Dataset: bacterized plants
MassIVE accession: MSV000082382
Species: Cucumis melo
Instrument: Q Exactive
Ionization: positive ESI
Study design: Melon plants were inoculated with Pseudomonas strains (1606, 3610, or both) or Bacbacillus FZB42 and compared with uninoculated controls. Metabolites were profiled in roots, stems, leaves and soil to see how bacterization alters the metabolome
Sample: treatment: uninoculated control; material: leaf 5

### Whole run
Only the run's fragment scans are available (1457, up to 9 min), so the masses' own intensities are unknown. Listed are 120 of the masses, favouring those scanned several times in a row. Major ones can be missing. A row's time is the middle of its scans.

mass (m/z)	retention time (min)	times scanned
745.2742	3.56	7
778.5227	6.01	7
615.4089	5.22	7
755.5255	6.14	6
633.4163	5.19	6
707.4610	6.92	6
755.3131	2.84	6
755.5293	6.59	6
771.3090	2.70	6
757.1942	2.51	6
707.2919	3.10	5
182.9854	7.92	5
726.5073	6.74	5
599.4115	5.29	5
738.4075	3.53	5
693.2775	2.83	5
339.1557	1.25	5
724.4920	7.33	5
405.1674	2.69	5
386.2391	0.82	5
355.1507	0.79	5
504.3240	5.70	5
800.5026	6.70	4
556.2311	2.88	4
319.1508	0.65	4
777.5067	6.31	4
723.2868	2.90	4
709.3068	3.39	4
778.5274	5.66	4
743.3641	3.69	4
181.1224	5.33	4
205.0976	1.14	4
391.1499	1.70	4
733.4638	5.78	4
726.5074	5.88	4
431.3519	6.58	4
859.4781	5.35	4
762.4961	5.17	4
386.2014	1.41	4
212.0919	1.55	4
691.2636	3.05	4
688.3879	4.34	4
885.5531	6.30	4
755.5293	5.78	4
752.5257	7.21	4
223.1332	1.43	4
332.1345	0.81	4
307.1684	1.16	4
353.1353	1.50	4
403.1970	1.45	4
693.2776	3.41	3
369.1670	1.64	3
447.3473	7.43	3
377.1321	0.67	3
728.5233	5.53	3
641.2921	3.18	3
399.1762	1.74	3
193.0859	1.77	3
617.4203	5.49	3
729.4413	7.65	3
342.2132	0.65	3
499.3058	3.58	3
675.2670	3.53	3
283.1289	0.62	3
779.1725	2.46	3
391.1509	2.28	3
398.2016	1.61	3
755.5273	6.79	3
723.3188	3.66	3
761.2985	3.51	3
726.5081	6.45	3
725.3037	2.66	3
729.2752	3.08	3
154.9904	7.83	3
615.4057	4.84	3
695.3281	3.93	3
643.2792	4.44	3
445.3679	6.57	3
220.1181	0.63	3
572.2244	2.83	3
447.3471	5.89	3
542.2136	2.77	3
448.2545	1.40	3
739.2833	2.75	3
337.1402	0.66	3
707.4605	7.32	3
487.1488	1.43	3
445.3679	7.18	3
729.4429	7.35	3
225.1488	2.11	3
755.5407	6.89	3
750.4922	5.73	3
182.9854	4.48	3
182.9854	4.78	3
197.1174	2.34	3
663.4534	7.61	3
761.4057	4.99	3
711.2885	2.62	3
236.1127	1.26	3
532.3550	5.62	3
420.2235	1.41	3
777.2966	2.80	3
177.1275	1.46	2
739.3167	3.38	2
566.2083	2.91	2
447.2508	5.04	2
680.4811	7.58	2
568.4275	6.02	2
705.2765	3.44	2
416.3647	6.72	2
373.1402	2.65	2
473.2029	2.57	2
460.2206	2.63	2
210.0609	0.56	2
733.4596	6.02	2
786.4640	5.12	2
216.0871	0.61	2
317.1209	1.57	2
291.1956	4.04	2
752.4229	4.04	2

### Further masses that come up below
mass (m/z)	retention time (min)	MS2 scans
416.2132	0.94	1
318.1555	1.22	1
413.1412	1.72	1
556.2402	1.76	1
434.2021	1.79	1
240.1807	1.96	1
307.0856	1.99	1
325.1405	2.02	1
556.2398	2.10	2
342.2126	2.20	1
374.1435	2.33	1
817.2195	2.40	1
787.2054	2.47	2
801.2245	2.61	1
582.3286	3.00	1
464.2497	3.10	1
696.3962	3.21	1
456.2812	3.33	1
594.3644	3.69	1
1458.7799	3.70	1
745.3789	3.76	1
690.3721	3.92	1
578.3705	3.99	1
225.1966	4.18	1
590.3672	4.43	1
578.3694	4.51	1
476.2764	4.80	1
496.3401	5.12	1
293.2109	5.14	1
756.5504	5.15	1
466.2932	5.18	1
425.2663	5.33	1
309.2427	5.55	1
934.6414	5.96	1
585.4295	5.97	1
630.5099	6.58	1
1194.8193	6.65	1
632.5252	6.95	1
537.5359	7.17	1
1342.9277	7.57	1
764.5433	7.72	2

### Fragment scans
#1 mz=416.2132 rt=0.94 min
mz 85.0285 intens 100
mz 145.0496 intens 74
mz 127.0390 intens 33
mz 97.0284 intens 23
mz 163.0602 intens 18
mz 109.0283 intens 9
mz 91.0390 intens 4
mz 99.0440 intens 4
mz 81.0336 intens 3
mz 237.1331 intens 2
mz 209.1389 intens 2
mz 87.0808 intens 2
[M+NH4]+ of C16H30O11; a weak lead is CCCCOC1OC(CO)C(OC2OC(CO)C(O)C(O)C2O)C(O)C1O or something close to it.
Fragment ions:
  85.0285: C4H5O2+
  91.0390: C3H7O3+
  97.0284: C5H5O2+
  99.0440: C5H7O2+
  109.0283: C6H5O2+
  127.0390: C6H7O3+
  145.0496: C6H9O4+
  163.0602: C6H11O5+
Chance of each structure for C16H30O11 [M+NH4]+:
  0.34 CCCCOC1OC(CO)C(OC2OC(CO)C(O)C(O)C2O)C(O)C1O
  0.66 not listed

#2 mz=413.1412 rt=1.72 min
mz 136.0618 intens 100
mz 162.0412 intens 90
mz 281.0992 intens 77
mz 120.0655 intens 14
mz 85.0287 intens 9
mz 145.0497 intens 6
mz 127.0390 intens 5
Likely N6-Threonylcarbamoyladenosine, CC(O)C(NC(=O)Nc1ncnc2c1ncn2C1OC(CO)C(O)C1O)C(=O)O (C15H20N6O8, [M+H]+). Likely class: Purine nucleosides.
Fragment ions:
  85.0287: C4H5O2+
  120.0655: C4H10NO3+ from *NC(C(=O)O)C(C)O
  127.0390: C6H7O3+
  136.0618: C5H6N5+ protonated adenine
  145.0497: C6H9O4+
  162.0412: C6H4N5O+
  281.0992: C10H13N6O4+ from *n1cnc2c(NC(=O)NC(C(=O)O)C(C)O)ncnc21
Chance of each structure for C15H20N6O8 [M+H]+:
  0.76 N6-Threonylcarbamoyladenosine, CC(O)C(NC(=O)Nc1ncnc2c1ncn2C1OC(CO)C(O)C1O)C(=O)O
  0.24 not listed

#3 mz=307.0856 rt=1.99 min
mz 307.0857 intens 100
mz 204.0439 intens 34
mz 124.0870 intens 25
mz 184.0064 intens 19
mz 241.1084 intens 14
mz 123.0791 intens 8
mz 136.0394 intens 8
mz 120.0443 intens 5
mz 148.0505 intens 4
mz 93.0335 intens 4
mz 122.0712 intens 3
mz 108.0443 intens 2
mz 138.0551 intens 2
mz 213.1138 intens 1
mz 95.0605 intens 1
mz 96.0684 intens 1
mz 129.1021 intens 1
Likely Cc1cc(C)nc(NS(=O)(=O)c2ccc(NC=O)cc2)n1 (C13H14N4O3S, [M+H]+). Likely class: Benzene and substituted derivatives.
Fragment ions:
  93.0335: C6H5O+
  108.0443: C6H6NO+
  120.0443: C7H6NO+ from *c1ccc(NC=O)cc1
  122.0712: C6H8N3+ from *Nc1nc(C)cc(C)n1
  123.0791: C6H9N3+•
  124.0870: C6H10N3+ from *Nc1nc(C)cc(C)n1
  136.0394: C7H6NO2+
  138.0551: C7H8NO2+
  148.0505: C7H6N3O+
  184.0064: C7H6NO3S+ from *S(=O)(=O)c1ccc(NC=O)cc1
  204.0439: C6H10N3O3S+
  213.1138: C12H13N4+
  241.1084: C13H13N4O+
  307.0857: C13H15N4O3S+ (precursor)
Chance of each structure for C13H14N4O3S [M+H]+:
  0.73 Cc1cc(C)nc(NS(=O)(=O)c2ccc(NC=O)cc2)n1
  0.27 not listed

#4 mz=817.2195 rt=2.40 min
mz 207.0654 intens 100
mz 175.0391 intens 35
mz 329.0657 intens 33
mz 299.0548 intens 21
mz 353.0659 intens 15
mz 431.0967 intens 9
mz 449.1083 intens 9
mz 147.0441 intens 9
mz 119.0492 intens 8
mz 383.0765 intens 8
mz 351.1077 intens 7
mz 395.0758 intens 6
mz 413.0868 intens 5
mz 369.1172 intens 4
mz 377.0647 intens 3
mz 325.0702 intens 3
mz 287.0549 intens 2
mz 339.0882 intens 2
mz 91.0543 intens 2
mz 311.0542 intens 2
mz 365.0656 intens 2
[M+H]+ of C38H40O20; a weak lead is 7-O-(6-sinapoylglucosyl)isoorientin, COc1cc(C=CC(=O)OCC2OC(Oc3cc4oc(-c5ccc(O)c(O)c5)cc(=O)c4c(O)c3C3OC(CO)C(O)C(O)C3O)C(O)C(O)C2O)cc(OC)c1O or something close to it. Likely class: Flavonoids.
Fragment ions:
  119.0492: C8H7O+
  147.0441: C9H7O2+
  175.0391: C10H7O3+
  207.0654: C11H11O4+
  299.0548: C16H11O6+
  329.0657: C17H13O7+
  351.1077: C17H19O8+
  353.0659: C19H13O7+
  383.0765: C20H15O8+
  395.0758: C21H15O8+
  413.0868: C21H17O9+
  431.0967: C21H19O10+
  449.1083: C21H21O11+
Chance of each structure for C38H40O20 [M+H]+:
  0.27 7-O-(6-sinapoylglucosyl)isoorientin, COc1cc(C=CC(=O)OCC2OC(Oc3cc4oc(-c5ccc(O)c(O)c5)cc(=O)c4c(O)c3C3OC(CO)C(O)C(O)C3O)C(O)C(O)C2O)cc(OC)c1O
  0.73 not listed

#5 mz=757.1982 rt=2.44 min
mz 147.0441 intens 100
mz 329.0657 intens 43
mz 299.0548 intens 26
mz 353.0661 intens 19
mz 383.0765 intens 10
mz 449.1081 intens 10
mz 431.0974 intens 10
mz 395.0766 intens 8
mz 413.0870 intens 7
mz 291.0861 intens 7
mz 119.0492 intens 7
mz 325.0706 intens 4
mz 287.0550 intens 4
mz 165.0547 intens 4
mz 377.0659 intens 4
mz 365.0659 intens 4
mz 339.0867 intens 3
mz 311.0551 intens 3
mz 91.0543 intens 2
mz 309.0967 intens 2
[M+H]+ of C36H36O18: Isoorientin 2''-[p-coumaroyl-(->6)-glucoside], O=C(C=Cc1ccc(O)cc1)OCC1OC(OC2C(c3c(O)cc4oc(-c5ccc(O)c(O)c5)cc(=O)c4c3O)OC(CO)C(O)C2O)C(O)C(O)C1O, or an isomer much like it. Likely class: Flavonoids.
Fragment ions:
  119.0492: C8H7O+
  147.0441: C9H7O2+
  291.0861: C15H15O6+
  299.0548: C16H11O6+
  325.0706: C18H13O6+
  329.0657: C17H13O7+
  353.0661: C19H13O7+
  383.0765: C20H15O8+
  395.0766: C21H15O8+
  413.0870: C21H17O9+
  431.0974: C21H19O10+
  449.1081: C21H21O11+
Chance of each structure for C36H36O18 [M+H]+:
  0.10 Isoorientin 2''-[p-coumaroyl-(->6)-glucoside], O=C(C=Cc1ccc(O)cc1)OCC1OC(OC2C(c3c(O)cc4oc(-c5ccc(O)c(O)c5)cc(=O)c4c3O)OC(CO)C(O)C2O)C(O)C(O)C1O
  0.07 O=C(C=Cc1ccc(O)cc1)OCC1OC(Oc2cc3oc(-c4ccc(O)c(O)c4)cc(=O)c3c(O)c2C2OC(CO)C(O)C(O)C2O)C(O)C(O)C1O (in silico)
  0.83 not listed

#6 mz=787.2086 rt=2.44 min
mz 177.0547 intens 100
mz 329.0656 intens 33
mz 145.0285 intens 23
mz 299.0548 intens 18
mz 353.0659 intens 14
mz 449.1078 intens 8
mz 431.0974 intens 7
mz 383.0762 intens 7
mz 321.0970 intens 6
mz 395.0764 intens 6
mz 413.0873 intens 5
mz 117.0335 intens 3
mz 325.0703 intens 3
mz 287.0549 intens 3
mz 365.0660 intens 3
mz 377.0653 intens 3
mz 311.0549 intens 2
[M+H]+ of C37H38O19: COc1cc(C=CC(=O)OCC2OC(OC3C(c4c(O)cc5oc(-c6ccc(O)c(O)c6)cc(=O)c5c4O)OC(CO)C(O)C3O)C(O)C(O)C2O)ccc1O, or an isomer much like it. Likely class: Flavonoids.
Fragment ions:
  145.0285: C9H5O2+
  177.0547: C10H9O3+
  299.0548: C16H11O6+
  321.0970: C16H17O7+
  329.0656: C17H13O7+
  353.0659: C19H13O7+
  383.0762: C20H15O8+
  395.0764: C21H15O8+
  413.0873: C21H17O9+
  431.0974: C21H19O10+
  449.1078: C21H21O11+
Chance of each structure for C37H38O19 [M+H]+:
  0.19 COc1cc(C=CC(=O)OCC2OC(OC3C(c4c(O)cc5oc(-c6ccc(O)c(O)c6)cc(=O)c5c4O)OC(CO)C(O)C3O)C(O)C(O)C2O)ccc1O
  0.08 7-O-(6-feruoylglucosyl)isoorientin, COc1cc(C=CC(=O)OCC2OC(Oc3cc4oc(-c5ccc(O)c(O)c5)cc(=O)c4c(O)c3C3OC(CO)C(O)C(O)C3O)C(O)C(O)C2O)ccc1O
  0.73 not listed

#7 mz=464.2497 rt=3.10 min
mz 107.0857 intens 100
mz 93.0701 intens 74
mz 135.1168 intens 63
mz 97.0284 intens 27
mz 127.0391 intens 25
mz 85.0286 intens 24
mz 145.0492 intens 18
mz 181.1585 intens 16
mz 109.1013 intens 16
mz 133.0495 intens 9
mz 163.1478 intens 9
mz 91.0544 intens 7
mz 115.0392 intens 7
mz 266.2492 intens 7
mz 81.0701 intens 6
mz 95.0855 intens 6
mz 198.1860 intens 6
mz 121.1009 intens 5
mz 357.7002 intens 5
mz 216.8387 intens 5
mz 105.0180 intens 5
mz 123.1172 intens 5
[M+NH4]+ of C21H34O10: CC1(C)C2CC=C(COC3OC(COC4OCC(O)(CO)C4O)C(O)C(O)C3O)C1C2, or an isomer much like it. Likely class: Prenol lipids.
Fragment ions:
  81.0701: C6H9+
  85.0286: C4H5O2+
  91.0544: C7H7+
  93.0701: C7H9+
  95.0855: C7H11+
  97.0284: C5H5O2+
  105.0180: C3H5O4+
  107.0857: C8H11+
  109.1013: C8H13+
  115.0392: C5H7O3+
  121.1009: C9H13+
  123.1172: C9H15+
  127.0391: C6H7O3+
  133.0495: C5H9O4+
  135.1168: C10H15+
  145.0492: C6H9O4+
  163.1478: C12H19+
  181.1585: C12H21O+
  198.1860: C12H24NO+
Chance of each structure for C21H34O10 [M+NH4]+:
  0.09 CC1(C)C2CC=C(COC3OC(COC4OC(CO)C(O)C4O)C(O)C(O)C3O)C1C2
  0.09 CC1(C)C2CC=C(COC3OC(COC4OCC(O)(CO)C4O)C(O)C(O)C3O)C1C2
  0.08 CC1(C)C2C=C(COC3OC(COC4OCC(O)(CO)C4O)C(O)C(O)C3O)CC1C2
  0.05 CC1(C)C2CC=C(COC3OC(COC4OCC(O)C(O)C4O)C(O)C(O)C3O)C1C2
  0.69 not listed

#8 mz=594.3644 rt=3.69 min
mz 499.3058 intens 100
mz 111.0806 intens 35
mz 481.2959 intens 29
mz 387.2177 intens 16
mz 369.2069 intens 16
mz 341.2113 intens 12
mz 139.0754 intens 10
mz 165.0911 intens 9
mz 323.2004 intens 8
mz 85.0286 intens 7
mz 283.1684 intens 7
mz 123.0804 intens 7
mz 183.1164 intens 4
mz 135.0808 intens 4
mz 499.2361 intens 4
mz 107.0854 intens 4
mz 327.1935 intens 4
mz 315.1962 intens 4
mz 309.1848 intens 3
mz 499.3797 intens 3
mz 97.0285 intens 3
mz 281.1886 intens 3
[M+NH4]+ of C32H48O9; a weak lead is CC(=O)OC(C)(C)C=CC(=O)C(C)(O)C1C(O)CC2(C)C3C(O)C=C4C(CC(O)C(O)C4(C)C)C3(C)C(=O)CC12C or something close to it. Likely class: Steroids and steroid derivatives.
Fragment ions:
  85.0286: C4H5O2+
  111.0806: C7H11O+
  123.0804: C8H11O+
  135.0808: C9H11O+
  139.0754: C8H11O2+
  165.0911: C10H13O2+
  183.1164: C14H15+
  283.1684: C19H23O2+
  323.2004: C22H27O2+
  341.2113: C22H29O3+
  387.2177: C23H31O5+
  481.2959: C30H41O5+
  499.3058: C30H43O6+
Chance of each structure for C32H48O9 [M+NH4]+:
  0.34 CC(=O)OC(C)(C)C=CC(=O)C(C)(O)C1C(O)CC2(C)C3C(O)C=C4C(CC(O)C(O)C4(C)C)C3(C)C(=O)CC12C
  0.05 CC(=O)OC1C(C(C)(O)C(=O)C=CC(C)(C)O)C2(C)CC(=O)C3(C)C4CC(O)C(O)C(C)(C)C4=CCC3C2(C)C1O
  0.04 CC(=O)OC(C)(C)C=CC(=O)C(C)(O)C1C(O)CC2(C)C3CC=C(C(C)C)C(CC(=O)CO)C3(CO)C(=O)CC12C
  0.04 CC(=O)OC1C(O)C(C(C)(O)C(=O)C=CC(C)(C)O)C2(C)CC(=O)C3(C)C4CC(O)C(O)C(C)(C)C4=CCC3C12C
  0.53 not listed

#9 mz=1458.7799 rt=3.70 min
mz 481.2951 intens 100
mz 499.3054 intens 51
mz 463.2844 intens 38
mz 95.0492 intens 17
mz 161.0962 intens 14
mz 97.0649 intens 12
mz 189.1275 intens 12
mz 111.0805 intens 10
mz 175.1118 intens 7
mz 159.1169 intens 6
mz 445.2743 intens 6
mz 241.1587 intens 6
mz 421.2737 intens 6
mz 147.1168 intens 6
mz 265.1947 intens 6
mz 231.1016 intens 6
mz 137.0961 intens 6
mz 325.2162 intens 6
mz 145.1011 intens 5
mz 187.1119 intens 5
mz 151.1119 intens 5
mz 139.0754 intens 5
[2M+NH4]+ of C38H56O13; a weak lead is Cucurbitacin B 2-O-beta-D-glucoside, CC(=O)OC(C)(C)C=CC(=O)C(C)(O)C1C(O)CC2(C)C3CC=C4C(CC(OC5OC(CO)C(O)C(O)C5O)C(=O)C4(C)C)C3(C)C(=O)CC12C or something close to it. Likely class: Steroids and steroid derivatives. This ion alone may not settle the call.
Fragment ions:
  95.0492: C6H7O+
  97.0649: C6H9O+
  111.0805: C7H11O+
  137.0961: C9H13O+
  139.0754: C8H11O2+
  145.1011: C11H13+
  147.1168: C11H15+
  151.1119: C10H15O+
  159.1169: C12H15+
  161.0962: C11H13O+
  175.1118: C12H15O+
  187.1119: C13H15O+
  189.1275: C13H17O+
  231.1016: C14H15O3+
  241.1587: C17H21O+
  265.1947: C20H25+
  325.2162: C22H29O2+
  421.2737: C28H37O3+
  445.2743: C30H37O3+
  463.2844: C30H39O4+
  481.2951: C30H41O5+
  499.3054: C30H43O6+

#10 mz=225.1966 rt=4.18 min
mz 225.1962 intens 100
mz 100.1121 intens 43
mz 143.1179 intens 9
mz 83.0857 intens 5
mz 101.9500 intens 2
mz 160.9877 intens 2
Best structure, with high confidence: Dicyclohexylurea, O=C(NC1CCCCC1)NC1CCCCC1 (C13H24N2O, [M+H]+). Likely class: Organic carbonic acids and derivatives.
Fragment ions:
  83.0857: C6H11+ from *C1CCCCC1
  100.1121: C6H14N+ from *NC1CCCCC1
  143.1179: C7H15N2O+ from *NC(=O)NC1CCCCC1
  225.1962: C13H25N2O+ (precursor)
Chance of each structure for C13H24N2O [M+H]+:
  0.98 Dicyclohexylurea, O=C(NC1CCCCC1)NC1CCCCC1
  0.02 not listed

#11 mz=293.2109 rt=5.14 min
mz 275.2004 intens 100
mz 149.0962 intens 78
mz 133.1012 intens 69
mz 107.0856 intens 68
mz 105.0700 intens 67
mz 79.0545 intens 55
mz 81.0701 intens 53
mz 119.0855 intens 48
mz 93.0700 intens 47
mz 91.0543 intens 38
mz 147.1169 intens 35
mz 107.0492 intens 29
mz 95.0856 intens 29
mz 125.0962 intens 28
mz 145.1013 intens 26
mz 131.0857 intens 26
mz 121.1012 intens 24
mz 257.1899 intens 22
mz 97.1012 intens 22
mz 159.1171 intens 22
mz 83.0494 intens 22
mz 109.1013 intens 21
Tentatively the lipid FA 18:4;O (C18H28O3, [M+H]+).
Fragment ions:
  79.0545: C6H7+
  81.0701: C6H9+
  83.0494: C5H7O+
  91.0543: C7H7+
  93.0700: C7H9+
  95.0856: C7H11+
  97.1012: C7H13+
  105.0700: C8H9+
  107.0492: C7H7O+
  107.0856: C8H11+
  109.1013: C8H13+
  119.0855: C9H11+
  121.1012: C9H13+
  125.0962: C8H13O+
  131.0857: C10H11+
  133.1012: C10H13+
  145.1013: C11H13+
  147.1169: C11H15+
  149.0962: C10H13O+
  159.1171: C12H15+
  257.1899: C18H25O+
  275.2004: C18H27O2+

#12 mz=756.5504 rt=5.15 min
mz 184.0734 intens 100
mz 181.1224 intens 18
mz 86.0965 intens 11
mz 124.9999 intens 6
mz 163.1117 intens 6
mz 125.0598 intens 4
[M+H]+ of PC 34:3, C42H78NO8P (rule-based lipid annotation).
Fragment ions:
  86.0965: C5H12N+
  124.9999: C2H6O4P+
  125.0598: C7H9O2+
  163.1117: C11H15O+
  181.1224: C11H17O2+
  184.0734: C5H15NO4P+

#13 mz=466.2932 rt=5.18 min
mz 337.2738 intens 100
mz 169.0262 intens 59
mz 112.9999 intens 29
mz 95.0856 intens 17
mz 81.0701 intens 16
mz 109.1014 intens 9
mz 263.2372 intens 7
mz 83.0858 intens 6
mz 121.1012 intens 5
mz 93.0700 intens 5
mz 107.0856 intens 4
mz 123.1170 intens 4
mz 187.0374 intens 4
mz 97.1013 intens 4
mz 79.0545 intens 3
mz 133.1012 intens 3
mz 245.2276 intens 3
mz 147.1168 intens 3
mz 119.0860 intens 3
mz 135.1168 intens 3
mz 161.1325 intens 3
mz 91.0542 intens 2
[M+NH4]+ of C22H41O7P; a weak lead is CCCCCC=CCC=CCCCCCCCC(=O)OCC(O)COP(=O)(O)OC or something close to it. Likely class: Glycerophospholipids.
Fragment ions:
  81.0701: C6H9+
  83.0858: C6H11+
  93.0700: C7H9+
  95.0856: C7H11+
  107.0856: C8H11+
  109.1014: C8H13+
  112.9999: CH6O4P+
  121.1012: C9H13+
  123.1170: C9H15+
  169.0262: C4H10O5P+
  263.2372: C18H31O+
  337.2738: C21H37O3+

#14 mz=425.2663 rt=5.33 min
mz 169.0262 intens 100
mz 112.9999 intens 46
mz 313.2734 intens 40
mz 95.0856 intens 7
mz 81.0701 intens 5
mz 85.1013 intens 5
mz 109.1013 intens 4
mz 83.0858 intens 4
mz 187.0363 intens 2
[M+H]+ of C20H41O7P; a weak lead is CCCCCCCCCCCCCCCC(=O)OCC(O)COP(=O)(O)OC or something close to it. Likely class: Glycerophospholipids.
Fragment ions:
  81.0701: C6H9+
  85.1013: C6H13+
  95.0856: C7H11+
  109.1013: C8H13+
  112.9999: CH6O4P+
  169.0262: C4H10O5P+
  313.2734: C19H37O3+

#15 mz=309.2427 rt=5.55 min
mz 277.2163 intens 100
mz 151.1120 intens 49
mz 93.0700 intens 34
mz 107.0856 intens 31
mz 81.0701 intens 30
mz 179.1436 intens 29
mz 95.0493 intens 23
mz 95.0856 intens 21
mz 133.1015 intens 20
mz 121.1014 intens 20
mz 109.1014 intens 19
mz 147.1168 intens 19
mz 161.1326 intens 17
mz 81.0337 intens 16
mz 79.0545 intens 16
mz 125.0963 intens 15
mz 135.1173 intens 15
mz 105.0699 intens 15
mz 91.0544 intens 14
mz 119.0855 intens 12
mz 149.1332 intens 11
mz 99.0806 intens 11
Probably FA 18:3;O methyl ester, C19H32O3, as [M+H]+.
Fragment ions:
  79.0545: C6H7+
  81.0337: C5H5O+
  81.0701: C6H9+
  91.0544: C7H7+
  93.0700: C7H9+
  95.0493: C6H7O+
  95.0856: C7H11+
  99.0806: C6H11O+
  105.0699: C8H9+
  107.0856: C8H11+
  109.1014: C8H13+
  119.0855: C9H11+
  121.1014: C9H13+
  125.0963: C8H13O+
  133.1015: C10H13+
  135.1173: C10H15+
  147.1168: C11H15+
  149.1332: C11H17+
  151.1120: C10H15O+
  161.1326: C12H17+
  179.1436: C12H19O+
  277.2163: C18H29O2+

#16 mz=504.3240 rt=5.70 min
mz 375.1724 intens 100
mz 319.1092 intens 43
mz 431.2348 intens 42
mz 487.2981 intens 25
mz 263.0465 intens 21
Tentatively CC(C)(C)c1cc2c(c(C(C)(C)C)c1)OP(=O)(O)Oc1c(cc(C(C)(C)C)cc1C(C)(C)C)C2 (C29H43O4P, [M+NH4]+).
Fragment ions:
  263.0465: C13H12O4P+
  319.1092: C17H20O4P+
  375.1724: C21H28O4P+
  431.2348: C25H36O4P+
  487.2981: C29H44O4P+
Chance of each structure for C29H43O4P [M+NH4]+:
  0.63 CC(C)(C)c1cc2c(c(C(C)(C)C)c1)OP(=O)(O)Oc1c(cc(C(C)(C)C)cc1C(C)(C)C)C2
  0.37 not listed

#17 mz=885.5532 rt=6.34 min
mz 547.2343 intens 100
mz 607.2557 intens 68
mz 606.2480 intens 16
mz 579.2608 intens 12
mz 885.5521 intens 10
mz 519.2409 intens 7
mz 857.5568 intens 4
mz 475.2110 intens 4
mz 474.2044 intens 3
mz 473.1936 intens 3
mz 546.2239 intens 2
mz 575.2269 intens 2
[M+H]+ of C55H72N4O6; a weak lead is Pheophytin-b, C=Cc1c(C)c2cc3nc(c4c5[nH]c(cc6nc(cc1[nH]2)C(C=O)=C6CC)c(C)c5C(=O)C4C(=O)OC)C(CCC(=O)OCC=C(C)CCCC(C)CCCC(C)CCCC(C)C)C3C or something close to it. Likely class: Tetrapyrroles and derivatives.
Fragment ions:
  547.2343: C33H31N4O4+
  579.2608: C34H35N4O5+
  606.2480: C35H34N4O6+•
  607.2557: C35H35N4O6+
  857.5568: C54H73N4O5+
  885.5521: C55H73N4O6+ (precursor)

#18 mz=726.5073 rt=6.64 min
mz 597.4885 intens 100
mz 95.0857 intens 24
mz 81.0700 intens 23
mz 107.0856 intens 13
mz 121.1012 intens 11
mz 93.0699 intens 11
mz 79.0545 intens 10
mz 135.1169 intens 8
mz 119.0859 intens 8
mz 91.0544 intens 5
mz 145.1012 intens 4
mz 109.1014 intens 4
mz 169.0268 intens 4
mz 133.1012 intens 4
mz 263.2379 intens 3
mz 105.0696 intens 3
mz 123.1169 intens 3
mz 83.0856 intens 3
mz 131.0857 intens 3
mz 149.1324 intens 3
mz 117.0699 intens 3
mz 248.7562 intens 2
[M+NH4]+ of C40H69O8P; a weak lead is CCC=CCC=CCC=CCCCCCCCC(=O)OC(COC(=O)CCCCCCCC=CCC=CCCCCC)COP(=O)(O)OC or something close to it. Likely class: Glycerophospholipids.
Fragment ions:
  79.0545: C6H7+
  81.0700: C6H9+
  91.0544: C7H7+
  93.0699: C7H9+
  95.0857: C7H11+
  107.0856: C8H11+
  109.1014: C8H13+
  119.0859: C9H11+
  121.1012: C9H13+
  135.1169: C10H15+
  145.1012: C11H13+
  169.0268: C4H10O5P+
  597.4885: C39H65O4+

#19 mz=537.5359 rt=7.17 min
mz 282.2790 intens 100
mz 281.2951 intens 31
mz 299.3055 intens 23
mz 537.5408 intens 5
Likely N-[2-(hexadecanoylamino)ethyl]hexadecanamide, CCCCCCCCCCCCCCCC(=O)NCCNC(=O)CCCCCCCCCCCCCCC or a close isomer (C34H68N2O2, [M+H]+). Likely class: Fatty Acyls.
Fragment ions:
  281.2951: C18H37N2+
  282.2790: C18H36NO+
  299.3055: C18H39N2O+
  537.5408: C34H69N2O2+ (precursor)

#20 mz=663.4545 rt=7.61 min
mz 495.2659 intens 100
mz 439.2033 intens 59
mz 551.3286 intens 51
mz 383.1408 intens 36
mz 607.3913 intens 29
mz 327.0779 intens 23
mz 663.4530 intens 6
C42H63O4P, seen as [M+H]+. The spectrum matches Tris(2,4-di-tert-butylphenyl)phosphate, CC(C)(C)c1ccc(OP(=O)(Oc2ccc(C(C)(C)C)cc2C(C)(C)C)Oc2ccc(C(C)(C)C)cc2C(C)(C)C)c(C(C)(C)C)c1 (MSI level 2). Belongs to Organic phosphoric acids and derivatives.
Fragment ions:
  383.1408: C22H24O4P+
  439.2033: C26H32O4P+
  495.2659: C30H40O4P+
  551.3286: C34H48O4P+
  607.3913: C38H56O4P+
  663.4530: C42H64O4P+ (precursor)

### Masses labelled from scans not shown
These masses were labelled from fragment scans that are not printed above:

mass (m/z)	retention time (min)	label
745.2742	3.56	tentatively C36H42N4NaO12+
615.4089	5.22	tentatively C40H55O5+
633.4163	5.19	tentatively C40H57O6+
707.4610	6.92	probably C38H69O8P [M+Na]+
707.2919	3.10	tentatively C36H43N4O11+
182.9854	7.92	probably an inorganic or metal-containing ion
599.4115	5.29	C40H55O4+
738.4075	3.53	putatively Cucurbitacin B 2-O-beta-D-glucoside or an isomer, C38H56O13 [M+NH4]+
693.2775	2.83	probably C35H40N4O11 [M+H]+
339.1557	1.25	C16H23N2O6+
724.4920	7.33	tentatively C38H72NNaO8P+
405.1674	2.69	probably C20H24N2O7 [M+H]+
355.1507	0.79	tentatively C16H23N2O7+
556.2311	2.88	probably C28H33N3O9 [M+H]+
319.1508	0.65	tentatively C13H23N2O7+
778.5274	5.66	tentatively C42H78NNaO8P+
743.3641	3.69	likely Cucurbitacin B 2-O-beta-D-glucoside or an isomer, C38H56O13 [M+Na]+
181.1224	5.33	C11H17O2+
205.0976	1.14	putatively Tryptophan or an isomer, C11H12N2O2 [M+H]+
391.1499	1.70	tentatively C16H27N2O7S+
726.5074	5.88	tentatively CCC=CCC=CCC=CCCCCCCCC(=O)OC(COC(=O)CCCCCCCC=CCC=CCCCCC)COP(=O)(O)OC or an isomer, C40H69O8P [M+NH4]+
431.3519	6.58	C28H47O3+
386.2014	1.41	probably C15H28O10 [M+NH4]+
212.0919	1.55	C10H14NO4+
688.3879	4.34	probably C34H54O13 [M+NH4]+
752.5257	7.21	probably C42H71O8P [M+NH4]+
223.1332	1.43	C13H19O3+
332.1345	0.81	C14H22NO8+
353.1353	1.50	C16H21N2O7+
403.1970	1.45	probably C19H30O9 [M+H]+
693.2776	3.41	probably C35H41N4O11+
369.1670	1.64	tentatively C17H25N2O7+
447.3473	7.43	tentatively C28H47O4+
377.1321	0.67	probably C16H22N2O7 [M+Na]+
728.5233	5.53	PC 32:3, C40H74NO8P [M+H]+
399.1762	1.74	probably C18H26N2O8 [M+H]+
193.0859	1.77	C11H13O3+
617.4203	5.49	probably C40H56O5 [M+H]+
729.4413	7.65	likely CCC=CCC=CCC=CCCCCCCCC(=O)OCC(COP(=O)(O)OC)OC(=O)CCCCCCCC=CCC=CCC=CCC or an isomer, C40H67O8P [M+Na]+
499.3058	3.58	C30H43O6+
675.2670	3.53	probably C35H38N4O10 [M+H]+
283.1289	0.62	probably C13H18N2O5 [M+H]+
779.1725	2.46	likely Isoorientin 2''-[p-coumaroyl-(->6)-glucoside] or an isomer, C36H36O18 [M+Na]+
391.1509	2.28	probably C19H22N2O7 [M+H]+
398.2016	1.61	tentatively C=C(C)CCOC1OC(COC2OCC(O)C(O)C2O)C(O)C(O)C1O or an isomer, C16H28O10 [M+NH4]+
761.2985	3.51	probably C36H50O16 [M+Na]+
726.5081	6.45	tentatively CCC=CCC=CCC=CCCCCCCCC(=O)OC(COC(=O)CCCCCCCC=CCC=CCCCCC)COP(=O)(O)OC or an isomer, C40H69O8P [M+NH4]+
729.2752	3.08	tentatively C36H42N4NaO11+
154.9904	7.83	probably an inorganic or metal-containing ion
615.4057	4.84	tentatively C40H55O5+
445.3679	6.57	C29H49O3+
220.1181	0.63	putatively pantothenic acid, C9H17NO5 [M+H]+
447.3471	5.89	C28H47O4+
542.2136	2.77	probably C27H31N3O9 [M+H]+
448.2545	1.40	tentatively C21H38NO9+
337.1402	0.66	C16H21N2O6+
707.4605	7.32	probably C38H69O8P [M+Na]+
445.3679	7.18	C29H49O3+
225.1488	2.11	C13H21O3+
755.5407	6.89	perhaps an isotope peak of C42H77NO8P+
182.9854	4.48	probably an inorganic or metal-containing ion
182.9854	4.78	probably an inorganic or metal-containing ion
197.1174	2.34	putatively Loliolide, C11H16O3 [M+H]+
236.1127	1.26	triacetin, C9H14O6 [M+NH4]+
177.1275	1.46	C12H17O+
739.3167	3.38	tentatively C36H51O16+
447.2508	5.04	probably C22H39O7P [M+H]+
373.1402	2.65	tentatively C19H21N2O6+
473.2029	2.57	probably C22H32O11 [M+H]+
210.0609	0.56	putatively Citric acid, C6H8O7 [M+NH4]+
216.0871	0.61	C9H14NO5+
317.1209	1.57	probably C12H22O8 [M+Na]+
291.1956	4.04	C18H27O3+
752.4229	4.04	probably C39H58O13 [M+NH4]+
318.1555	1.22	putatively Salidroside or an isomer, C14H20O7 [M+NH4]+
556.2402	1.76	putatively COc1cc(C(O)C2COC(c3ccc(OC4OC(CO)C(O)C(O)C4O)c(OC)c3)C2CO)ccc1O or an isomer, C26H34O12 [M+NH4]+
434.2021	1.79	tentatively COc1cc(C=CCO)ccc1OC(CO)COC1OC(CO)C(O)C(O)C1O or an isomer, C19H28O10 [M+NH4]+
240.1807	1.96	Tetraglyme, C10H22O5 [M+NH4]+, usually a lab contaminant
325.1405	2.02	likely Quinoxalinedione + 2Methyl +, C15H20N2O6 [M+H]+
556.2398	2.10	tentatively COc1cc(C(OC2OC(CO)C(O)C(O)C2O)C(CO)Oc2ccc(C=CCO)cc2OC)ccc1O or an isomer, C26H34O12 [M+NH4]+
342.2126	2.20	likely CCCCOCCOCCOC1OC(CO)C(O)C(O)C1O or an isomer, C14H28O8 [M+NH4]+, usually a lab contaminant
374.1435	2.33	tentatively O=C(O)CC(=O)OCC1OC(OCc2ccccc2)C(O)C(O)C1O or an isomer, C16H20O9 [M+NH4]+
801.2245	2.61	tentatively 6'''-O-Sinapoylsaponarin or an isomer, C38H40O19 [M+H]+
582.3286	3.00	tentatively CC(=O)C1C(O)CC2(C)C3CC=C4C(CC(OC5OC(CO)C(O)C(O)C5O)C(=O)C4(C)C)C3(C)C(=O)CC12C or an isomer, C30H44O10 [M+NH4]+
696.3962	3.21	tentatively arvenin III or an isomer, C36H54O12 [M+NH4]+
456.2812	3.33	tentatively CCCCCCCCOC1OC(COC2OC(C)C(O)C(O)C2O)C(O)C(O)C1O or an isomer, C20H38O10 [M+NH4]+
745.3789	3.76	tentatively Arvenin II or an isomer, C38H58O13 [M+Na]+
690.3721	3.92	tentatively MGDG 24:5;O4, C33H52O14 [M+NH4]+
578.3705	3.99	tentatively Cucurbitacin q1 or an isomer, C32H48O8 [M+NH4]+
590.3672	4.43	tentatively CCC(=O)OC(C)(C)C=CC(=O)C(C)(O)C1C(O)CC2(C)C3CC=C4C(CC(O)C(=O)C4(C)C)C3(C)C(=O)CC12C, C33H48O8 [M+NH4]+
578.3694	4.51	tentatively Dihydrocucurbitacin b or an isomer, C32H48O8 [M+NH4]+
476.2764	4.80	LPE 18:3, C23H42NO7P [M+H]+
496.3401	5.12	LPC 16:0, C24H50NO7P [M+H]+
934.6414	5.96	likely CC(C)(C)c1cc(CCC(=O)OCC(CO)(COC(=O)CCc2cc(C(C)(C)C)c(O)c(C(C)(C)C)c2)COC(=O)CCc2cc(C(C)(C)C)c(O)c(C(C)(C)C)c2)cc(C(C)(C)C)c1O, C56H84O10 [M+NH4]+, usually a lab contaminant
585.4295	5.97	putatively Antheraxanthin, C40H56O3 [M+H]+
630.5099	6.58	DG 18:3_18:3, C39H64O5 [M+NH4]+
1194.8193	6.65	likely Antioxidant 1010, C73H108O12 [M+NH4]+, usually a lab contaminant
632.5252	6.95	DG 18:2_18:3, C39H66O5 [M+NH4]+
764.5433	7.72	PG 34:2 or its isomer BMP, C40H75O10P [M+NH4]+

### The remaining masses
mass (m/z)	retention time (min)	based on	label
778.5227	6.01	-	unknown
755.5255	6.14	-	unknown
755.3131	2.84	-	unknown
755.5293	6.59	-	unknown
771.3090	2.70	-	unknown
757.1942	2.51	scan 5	Isoorientin 2''-[p-coumaroyl-(->6)-glucoside] or an isomer, C36H36O18 [M+H]+
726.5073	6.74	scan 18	tentatively CCC=CCC=CCC=CCCCCCCCC(=O)OC(COC(=O)CCCCCCCC=CCC=CCCCCC)COP(=O)(O)OC or an isomer, C40H69O8P [M+NH4]+
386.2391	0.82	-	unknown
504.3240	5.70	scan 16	tentatively CC(C)(C)c1cc2c(c(C(C)(C)C)c1)OP(=O)(O)Oc1c(cc(C(C)(C)C)cc1C(C)(C)C)C2, C29H43O4P [M+NH4]+, usually a lab contaminant
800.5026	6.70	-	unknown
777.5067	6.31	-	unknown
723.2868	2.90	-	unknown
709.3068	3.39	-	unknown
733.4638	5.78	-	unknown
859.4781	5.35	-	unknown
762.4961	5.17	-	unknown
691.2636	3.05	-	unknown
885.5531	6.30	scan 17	tentatively Pheophytin-b or an isomer, C55H72N4O6 [M+H]+
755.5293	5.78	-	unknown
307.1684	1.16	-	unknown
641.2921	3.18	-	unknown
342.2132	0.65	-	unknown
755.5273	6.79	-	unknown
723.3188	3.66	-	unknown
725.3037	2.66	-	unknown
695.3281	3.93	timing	probably [M+Na]+ of the molecule that gives 690.3721 (tentatively MGDG 24:5;O4)
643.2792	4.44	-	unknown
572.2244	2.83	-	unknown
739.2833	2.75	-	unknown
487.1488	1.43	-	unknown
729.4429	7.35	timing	probably [M+2Na-H]+ of the molecule that gives 707.4605 (C38H69O8P)
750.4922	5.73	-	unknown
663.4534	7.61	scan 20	putatively Tris(2,4-di-tert-butylphenyl)phosphate, C42H63O4P [M+H]+, usually a lab contaminant
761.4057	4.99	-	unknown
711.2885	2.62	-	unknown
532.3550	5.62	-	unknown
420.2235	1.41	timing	probably [M+NH4]+ of the molecule that gives 403.1970 (C19H30O9)
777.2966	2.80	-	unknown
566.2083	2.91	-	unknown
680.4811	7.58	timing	probably [M+NH4]+ of the molecule that gives 663.4534 (putatively Tris(2,4-di-tert-butylphenyl)phosphate), usually a lab contaminant
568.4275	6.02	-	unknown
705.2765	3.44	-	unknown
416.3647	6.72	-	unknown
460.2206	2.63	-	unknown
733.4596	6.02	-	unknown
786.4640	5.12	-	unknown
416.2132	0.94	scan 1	tentatively CCCCOC1OC(CO)C(OC2OC(CO)C(O)C(O)C2O)C(O)C1O or an isomer, C16H30O11 [M+NH4]+
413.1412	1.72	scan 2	likely N6-Threonylcarbamoyladenosine, C15H20N6O8 [M+H]+
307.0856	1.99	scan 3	likely Cc1cc(C)nc(NS(=O)(=O)c2ccc(NC=O)cc2)n1, C13H14N4O3S [M+H]+
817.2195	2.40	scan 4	tentatively 7-O-(6-sinapoylglucosyl)isoorientin or an isomer, C38H40O20 [M+H]+
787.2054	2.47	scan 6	COc1cc(C=CC(=O)OCC2OC(OC3C(c4c(O)cc5oc(-c6ccc(O)c(O)c6)cc(=O)c5c4O)OC(CO)C(O)C3O)C(O)C(O)C2O)ccc1O or an isomer, C37H38O19 [M+H]+
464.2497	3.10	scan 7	CC1(C)C2CC=C(COC3OC(COC4OCC(O)(CO)C4O)C(O)C(O)C3O)C1C2 or an isomer, C21H34O10 [M+NH4]+
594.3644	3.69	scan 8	tentatively CC(=O)OC(C)(C)C=CC(=O)C(C)(O)C1C(O)CC2(C)C3C(O)C=C4C(CC(O)C(O)C4(C)C)C3(C)C(=O)CC12C or an isomer, C32H48O9 [M+NH4]+
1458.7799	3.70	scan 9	tentatively Cucurbitacin B 2-O-beta-D-glucoside or an isomer, C38H56O13 [2M+NH4]+
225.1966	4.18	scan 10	Dicyclohexylurea, C13H24N2O [M+H]+, usually a lab contaminant
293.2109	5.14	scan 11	tentatively FA 18:4;O, C18H28O3 [M+H]+
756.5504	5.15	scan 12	PC 34:3, C42H78NO8P [M+H]+
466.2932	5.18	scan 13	tentatively CCCCCC=CCC=CCCCCCCCC(=O)OCC(O)COP(=O)(O)OC or an isomer, C22H41O7P [M+NH4]+
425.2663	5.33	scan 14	tentatively CCCCCCCCCCCCCCCC(=O)OCC(O)COP(=O)(O)OC or an isomer, C20H41O7P [M+H]+
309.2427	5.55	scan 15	likely FA 18:3;O methyl ester, C19H32O3 [M+H]+
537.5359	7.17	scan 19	likely N-[2-(hexadecanoylamino)ethyl]hexadecanamide or an isomer, C34H68N2O2 [M+H]+, usually a lab contaminant
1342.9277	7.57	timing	probably [2M+NH4]+ of the molecule that gives 663.4534 (putatively Tris(2,4-di-tert-butylphenyl)phosphate), usually a lab contaminant

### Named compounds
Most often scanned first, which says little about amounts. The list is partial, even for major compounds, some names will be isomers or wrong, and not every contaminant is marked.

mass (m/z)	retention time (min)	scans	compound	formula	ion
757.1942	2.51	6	Isoorientin 2''-[p-coumaroyl-(->6)-glucoside] or an isomer	C36H36O18	[M+H]+
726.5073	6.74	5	tentatively CCC=CCC=CCC=CCCCCCCCC(=O)OC(COC(=O)CCCCCCCC=CCC=CCCCCC)COP(=O)(O)OC or an isomer	C40H69O8P	[M+NH4]+
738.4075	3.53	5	putatively Cucurbitacin B 2-O-beta-D-glucoside or an isomer	C38H56O13	[M+NH4]+
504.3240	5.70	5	tentatively CC(C)(C)c1cc2c(c(C(C)(C)C)c1)OP(=O)(O)Oc1c(cc(C(C)(C)C)cc1C(C)(C)C)C2, usually a lab contaminant	C29H43O4P	[M+NH4]+
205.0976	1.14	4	putatively Tryptophan or an isomer	C11H12N2O2	[M+H]+
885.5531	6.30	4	tentatively Pheophytin-b or an isomer	C55H72N4O6	[M+H]+
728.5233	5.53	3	PC 32:3	C40H74NO8P	[M+H]+
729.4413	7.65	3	likely CCC=CCC=CCC=CCCCCCCCC(=O)OCC(COP(=O)(O)OC)OC(=O)CCCCCCCC=CCC=CCC=CCC or an isomer	C40H67O8P	[M+Na]+
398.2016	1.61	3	tentatively C=C(C)CCOC1OC(COC2OCC(O)C(O)C2O)C(O)C(O)C1O or an isomer	C16H28O10	[M+NH4]+
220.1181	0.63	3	putatively pantothenic acid	C9H17NO5	[M+H]+
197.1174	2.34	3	putatively Loliolide	C11H16O3	[M+H]+
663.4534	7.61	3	putatively Tris(2,4-di-tert-butylphenyl)phosphate, usually a lab contaminant	C42H63O4P	[M+H]+
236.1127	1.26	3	triacetin	C9H14O6	[M+NH4]+
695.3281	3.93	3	tentatively MGDG 24:5;O4	C33H52O14	probably [M+Na]+
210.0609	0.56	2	putatively Citric acid	C6H8O7	[M+NH4]+
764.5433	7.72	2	PG 34:2 or its isomer BMP	C40H75O10P	[M+NH4]+
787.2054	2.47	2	COc1cc(C=CC(=O)OCC2OC(OC3C(c4c(O)cc5oc(-c6ccc(O)c(O)c6)cc(=O)c5c4O)OC(CO)C(O)C3O)C(O)C(O)C2O)ccc1O or an isomer	C37H38O19	[M+H]+
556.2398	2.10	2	tentatively COc1cc(C(OC2OC(CO)C(O)C(O)C2O)C(CO)Oc2ccc(C=CCO)cc2OC)ccc1O or an isomer	C26H34O12	[M+NH4]+
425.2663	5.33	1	tentatively CCCCCCCCCCCCCCCC(=O)OCC(O)COP(=O)(O)OC or an isomer	C20H41O7P	[M+H]+
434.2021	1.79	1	tentatively COc1cc(C=CCO)ccc1OC(CO)COC1OC(CO)C(O)C(O)C1O or an isomer	C19H28O10	[M+NH4]+
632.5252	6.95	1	DG 18:2_18:3	C39H66O5	[M+NH4]+
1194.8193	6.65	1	likely Antioxidant 1010, usually a lab contaminant	C73H108O12	[M+NH4]+
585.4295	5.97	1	putatively Antheraxanthin	C40H56O3	[M+H]+
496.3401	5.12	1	LPC 16:0	C24H50NO7P	[M+H]+
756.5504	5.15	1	PC 34:3	C42H78NO8P	[M+H]+
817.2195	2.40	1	tentatively 7-O-(6-sinapoylglucosyl)isoorientin or an isomer	C38H40O20	[M+H]+
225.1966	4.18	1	Dicyclohexylurea, usually a lab contaminant	C13H24N2O	[M+H]+
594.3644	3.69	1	tentatively CC(=O)OC(C)(C)C=CC(=O)C(C)(O)C1C(O)CC2(C)C3C(O)C=C4C(CC(O)C(O)C4(C)C)C3(C)C(=O)CC12C or an isomer	C32H48O9	[M+NH4]+
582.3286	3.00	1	tentatively CC(=O)C1C(O)CC2(C)C3CC=C4C(CC(OC5OC(CO)C(O)C(O)C5O)C(=O)C4(C)C)C3(C)C(=O)CC12C or an isomer	C30H44O10	[M+NH4]+
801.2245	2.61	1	tentatively 6'''-O-Sinapoylsaponarin or an isomer	C38H40O19	[M+H]+
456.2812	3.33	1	tentatively CCCCCCCCOC1OC(COC2OC(C)C(O)C(O)C2O)C(O)C(O)C1O or an isomer	C20H38O10	[M+NH4]+
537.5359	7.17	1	likely N-[2-(hexadecanoylamino)ethyl]hexadecanamide or an isomer, usually a lab contaminant	C34H68N2O2	[M+H]+
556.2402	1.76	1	putatively COc1cc(C(O)C2COC(c3ccc(OC4OC(CO)C(O)C(O)C4O)c(OC)c3)C2CO)ccc1O or an isomer	C26H34O12	[M+NH4]+
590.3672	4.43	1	tentatively CCC(=O)OC(C)(C)C=CC(=O)C(C)(O)C1C(O)CC2(C)C3CC=C4C(CC(O)C(=O)C4(C)C)C3(C)C(=O)CC12C	C33H48O8	[M+NH4]+
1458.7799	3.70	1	tentatively Cucurbitacin B 2-O-beta-D-glucoside or an isomer	C38H56O13	[2M+NH4]+
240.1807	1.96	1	Tetraglyme, usually a lab contaminant	C10H22O5	[M+NH4]+
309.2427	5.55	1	likely FA 18:3;O methyl ester	C19H32O3	[M+H]+
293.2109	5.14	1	tentatively FA 18:4;O	C18H28O3	[M+H]+
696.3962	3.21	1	tentatively arvenin III or an isomer	C36H54O12	[M+NH4]+
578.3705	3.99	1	tentatively Cucurbitacin q1 or an isomer	C32H48O8	[M+NH4]+
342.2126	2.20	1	likely CCCCOCCOCCOC1OC(CO)C(O)C(O)C1O or an isomer, usually a lab contaminant	C14H28O8	[M+NH4]+
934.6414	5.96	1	likely CC(C)(C)c1cc(CCC(=O)OCC(CO)(COC(=O)CCc2cc(C(C)(C)C)c(O)c(C(C)(C)C)c2)COC(=O)CCc2cc(C(C)(C)C)c(O)c(C(C)(C)C)c2)cc(C(C)(C)C)c1O, usually a lab contaminant	C56H84O10	[M+NH4]+
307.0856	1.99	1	likely Cc1cc(C)nc(NS(=O)(=O)c2ccc(NC=O)cc2)n1	C13H14N4O3S	[M+H]+
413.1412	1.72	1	likely N6-Threonylcarbamoyladenosine	C15H20N6O8	[M+H]+
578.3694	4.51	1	tentatively Dihydrocucurbitacin b or an isomer	C32H48O8	[M+NH4]+
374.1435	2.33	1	tentatively O=C(O)CC(=O)OCC1OC(OCc2ccccc2)C(O)C(O)C1O or an isomer	C16H20O9	[M+NH4]+
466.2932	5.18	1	tentatively CCCCCC=CCC=CCCCCCCCC(=O)OCC(O)COP(=O)(O)OC or an isomer	C22H41O7P	[M+NH4]+
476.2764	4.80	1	LPE 18:3	C23H42NO7P	[M+H]+
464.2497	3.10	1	CC1(C)C2CC=C(COC3OC(COC4OCC(O)(CO)C4O)C(O)C(O)C3O)C1C2 or an isomer	C21H34O10	[M+NH4]+
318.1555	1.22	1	putatively Salidroside or an isomer	C14H20O7	[M+NH4]+
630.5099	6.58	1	DG 18:3_18:3	C39H64O5	[M+NH4]+
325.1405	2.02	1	likely Quinoxalinedione + 2Methyl +	C15H20N2O6	[M+H]+
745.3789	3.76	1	tentatively Arvenin II or an isomer	C38H58O13	[M+Na]+
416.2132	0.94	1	tentatively CCCCOC1OC(CO)C(OC2OC(CO)C(O)C(O)C2O)C(O)C1O or an isomer	C16H30O11	[M+NH4]+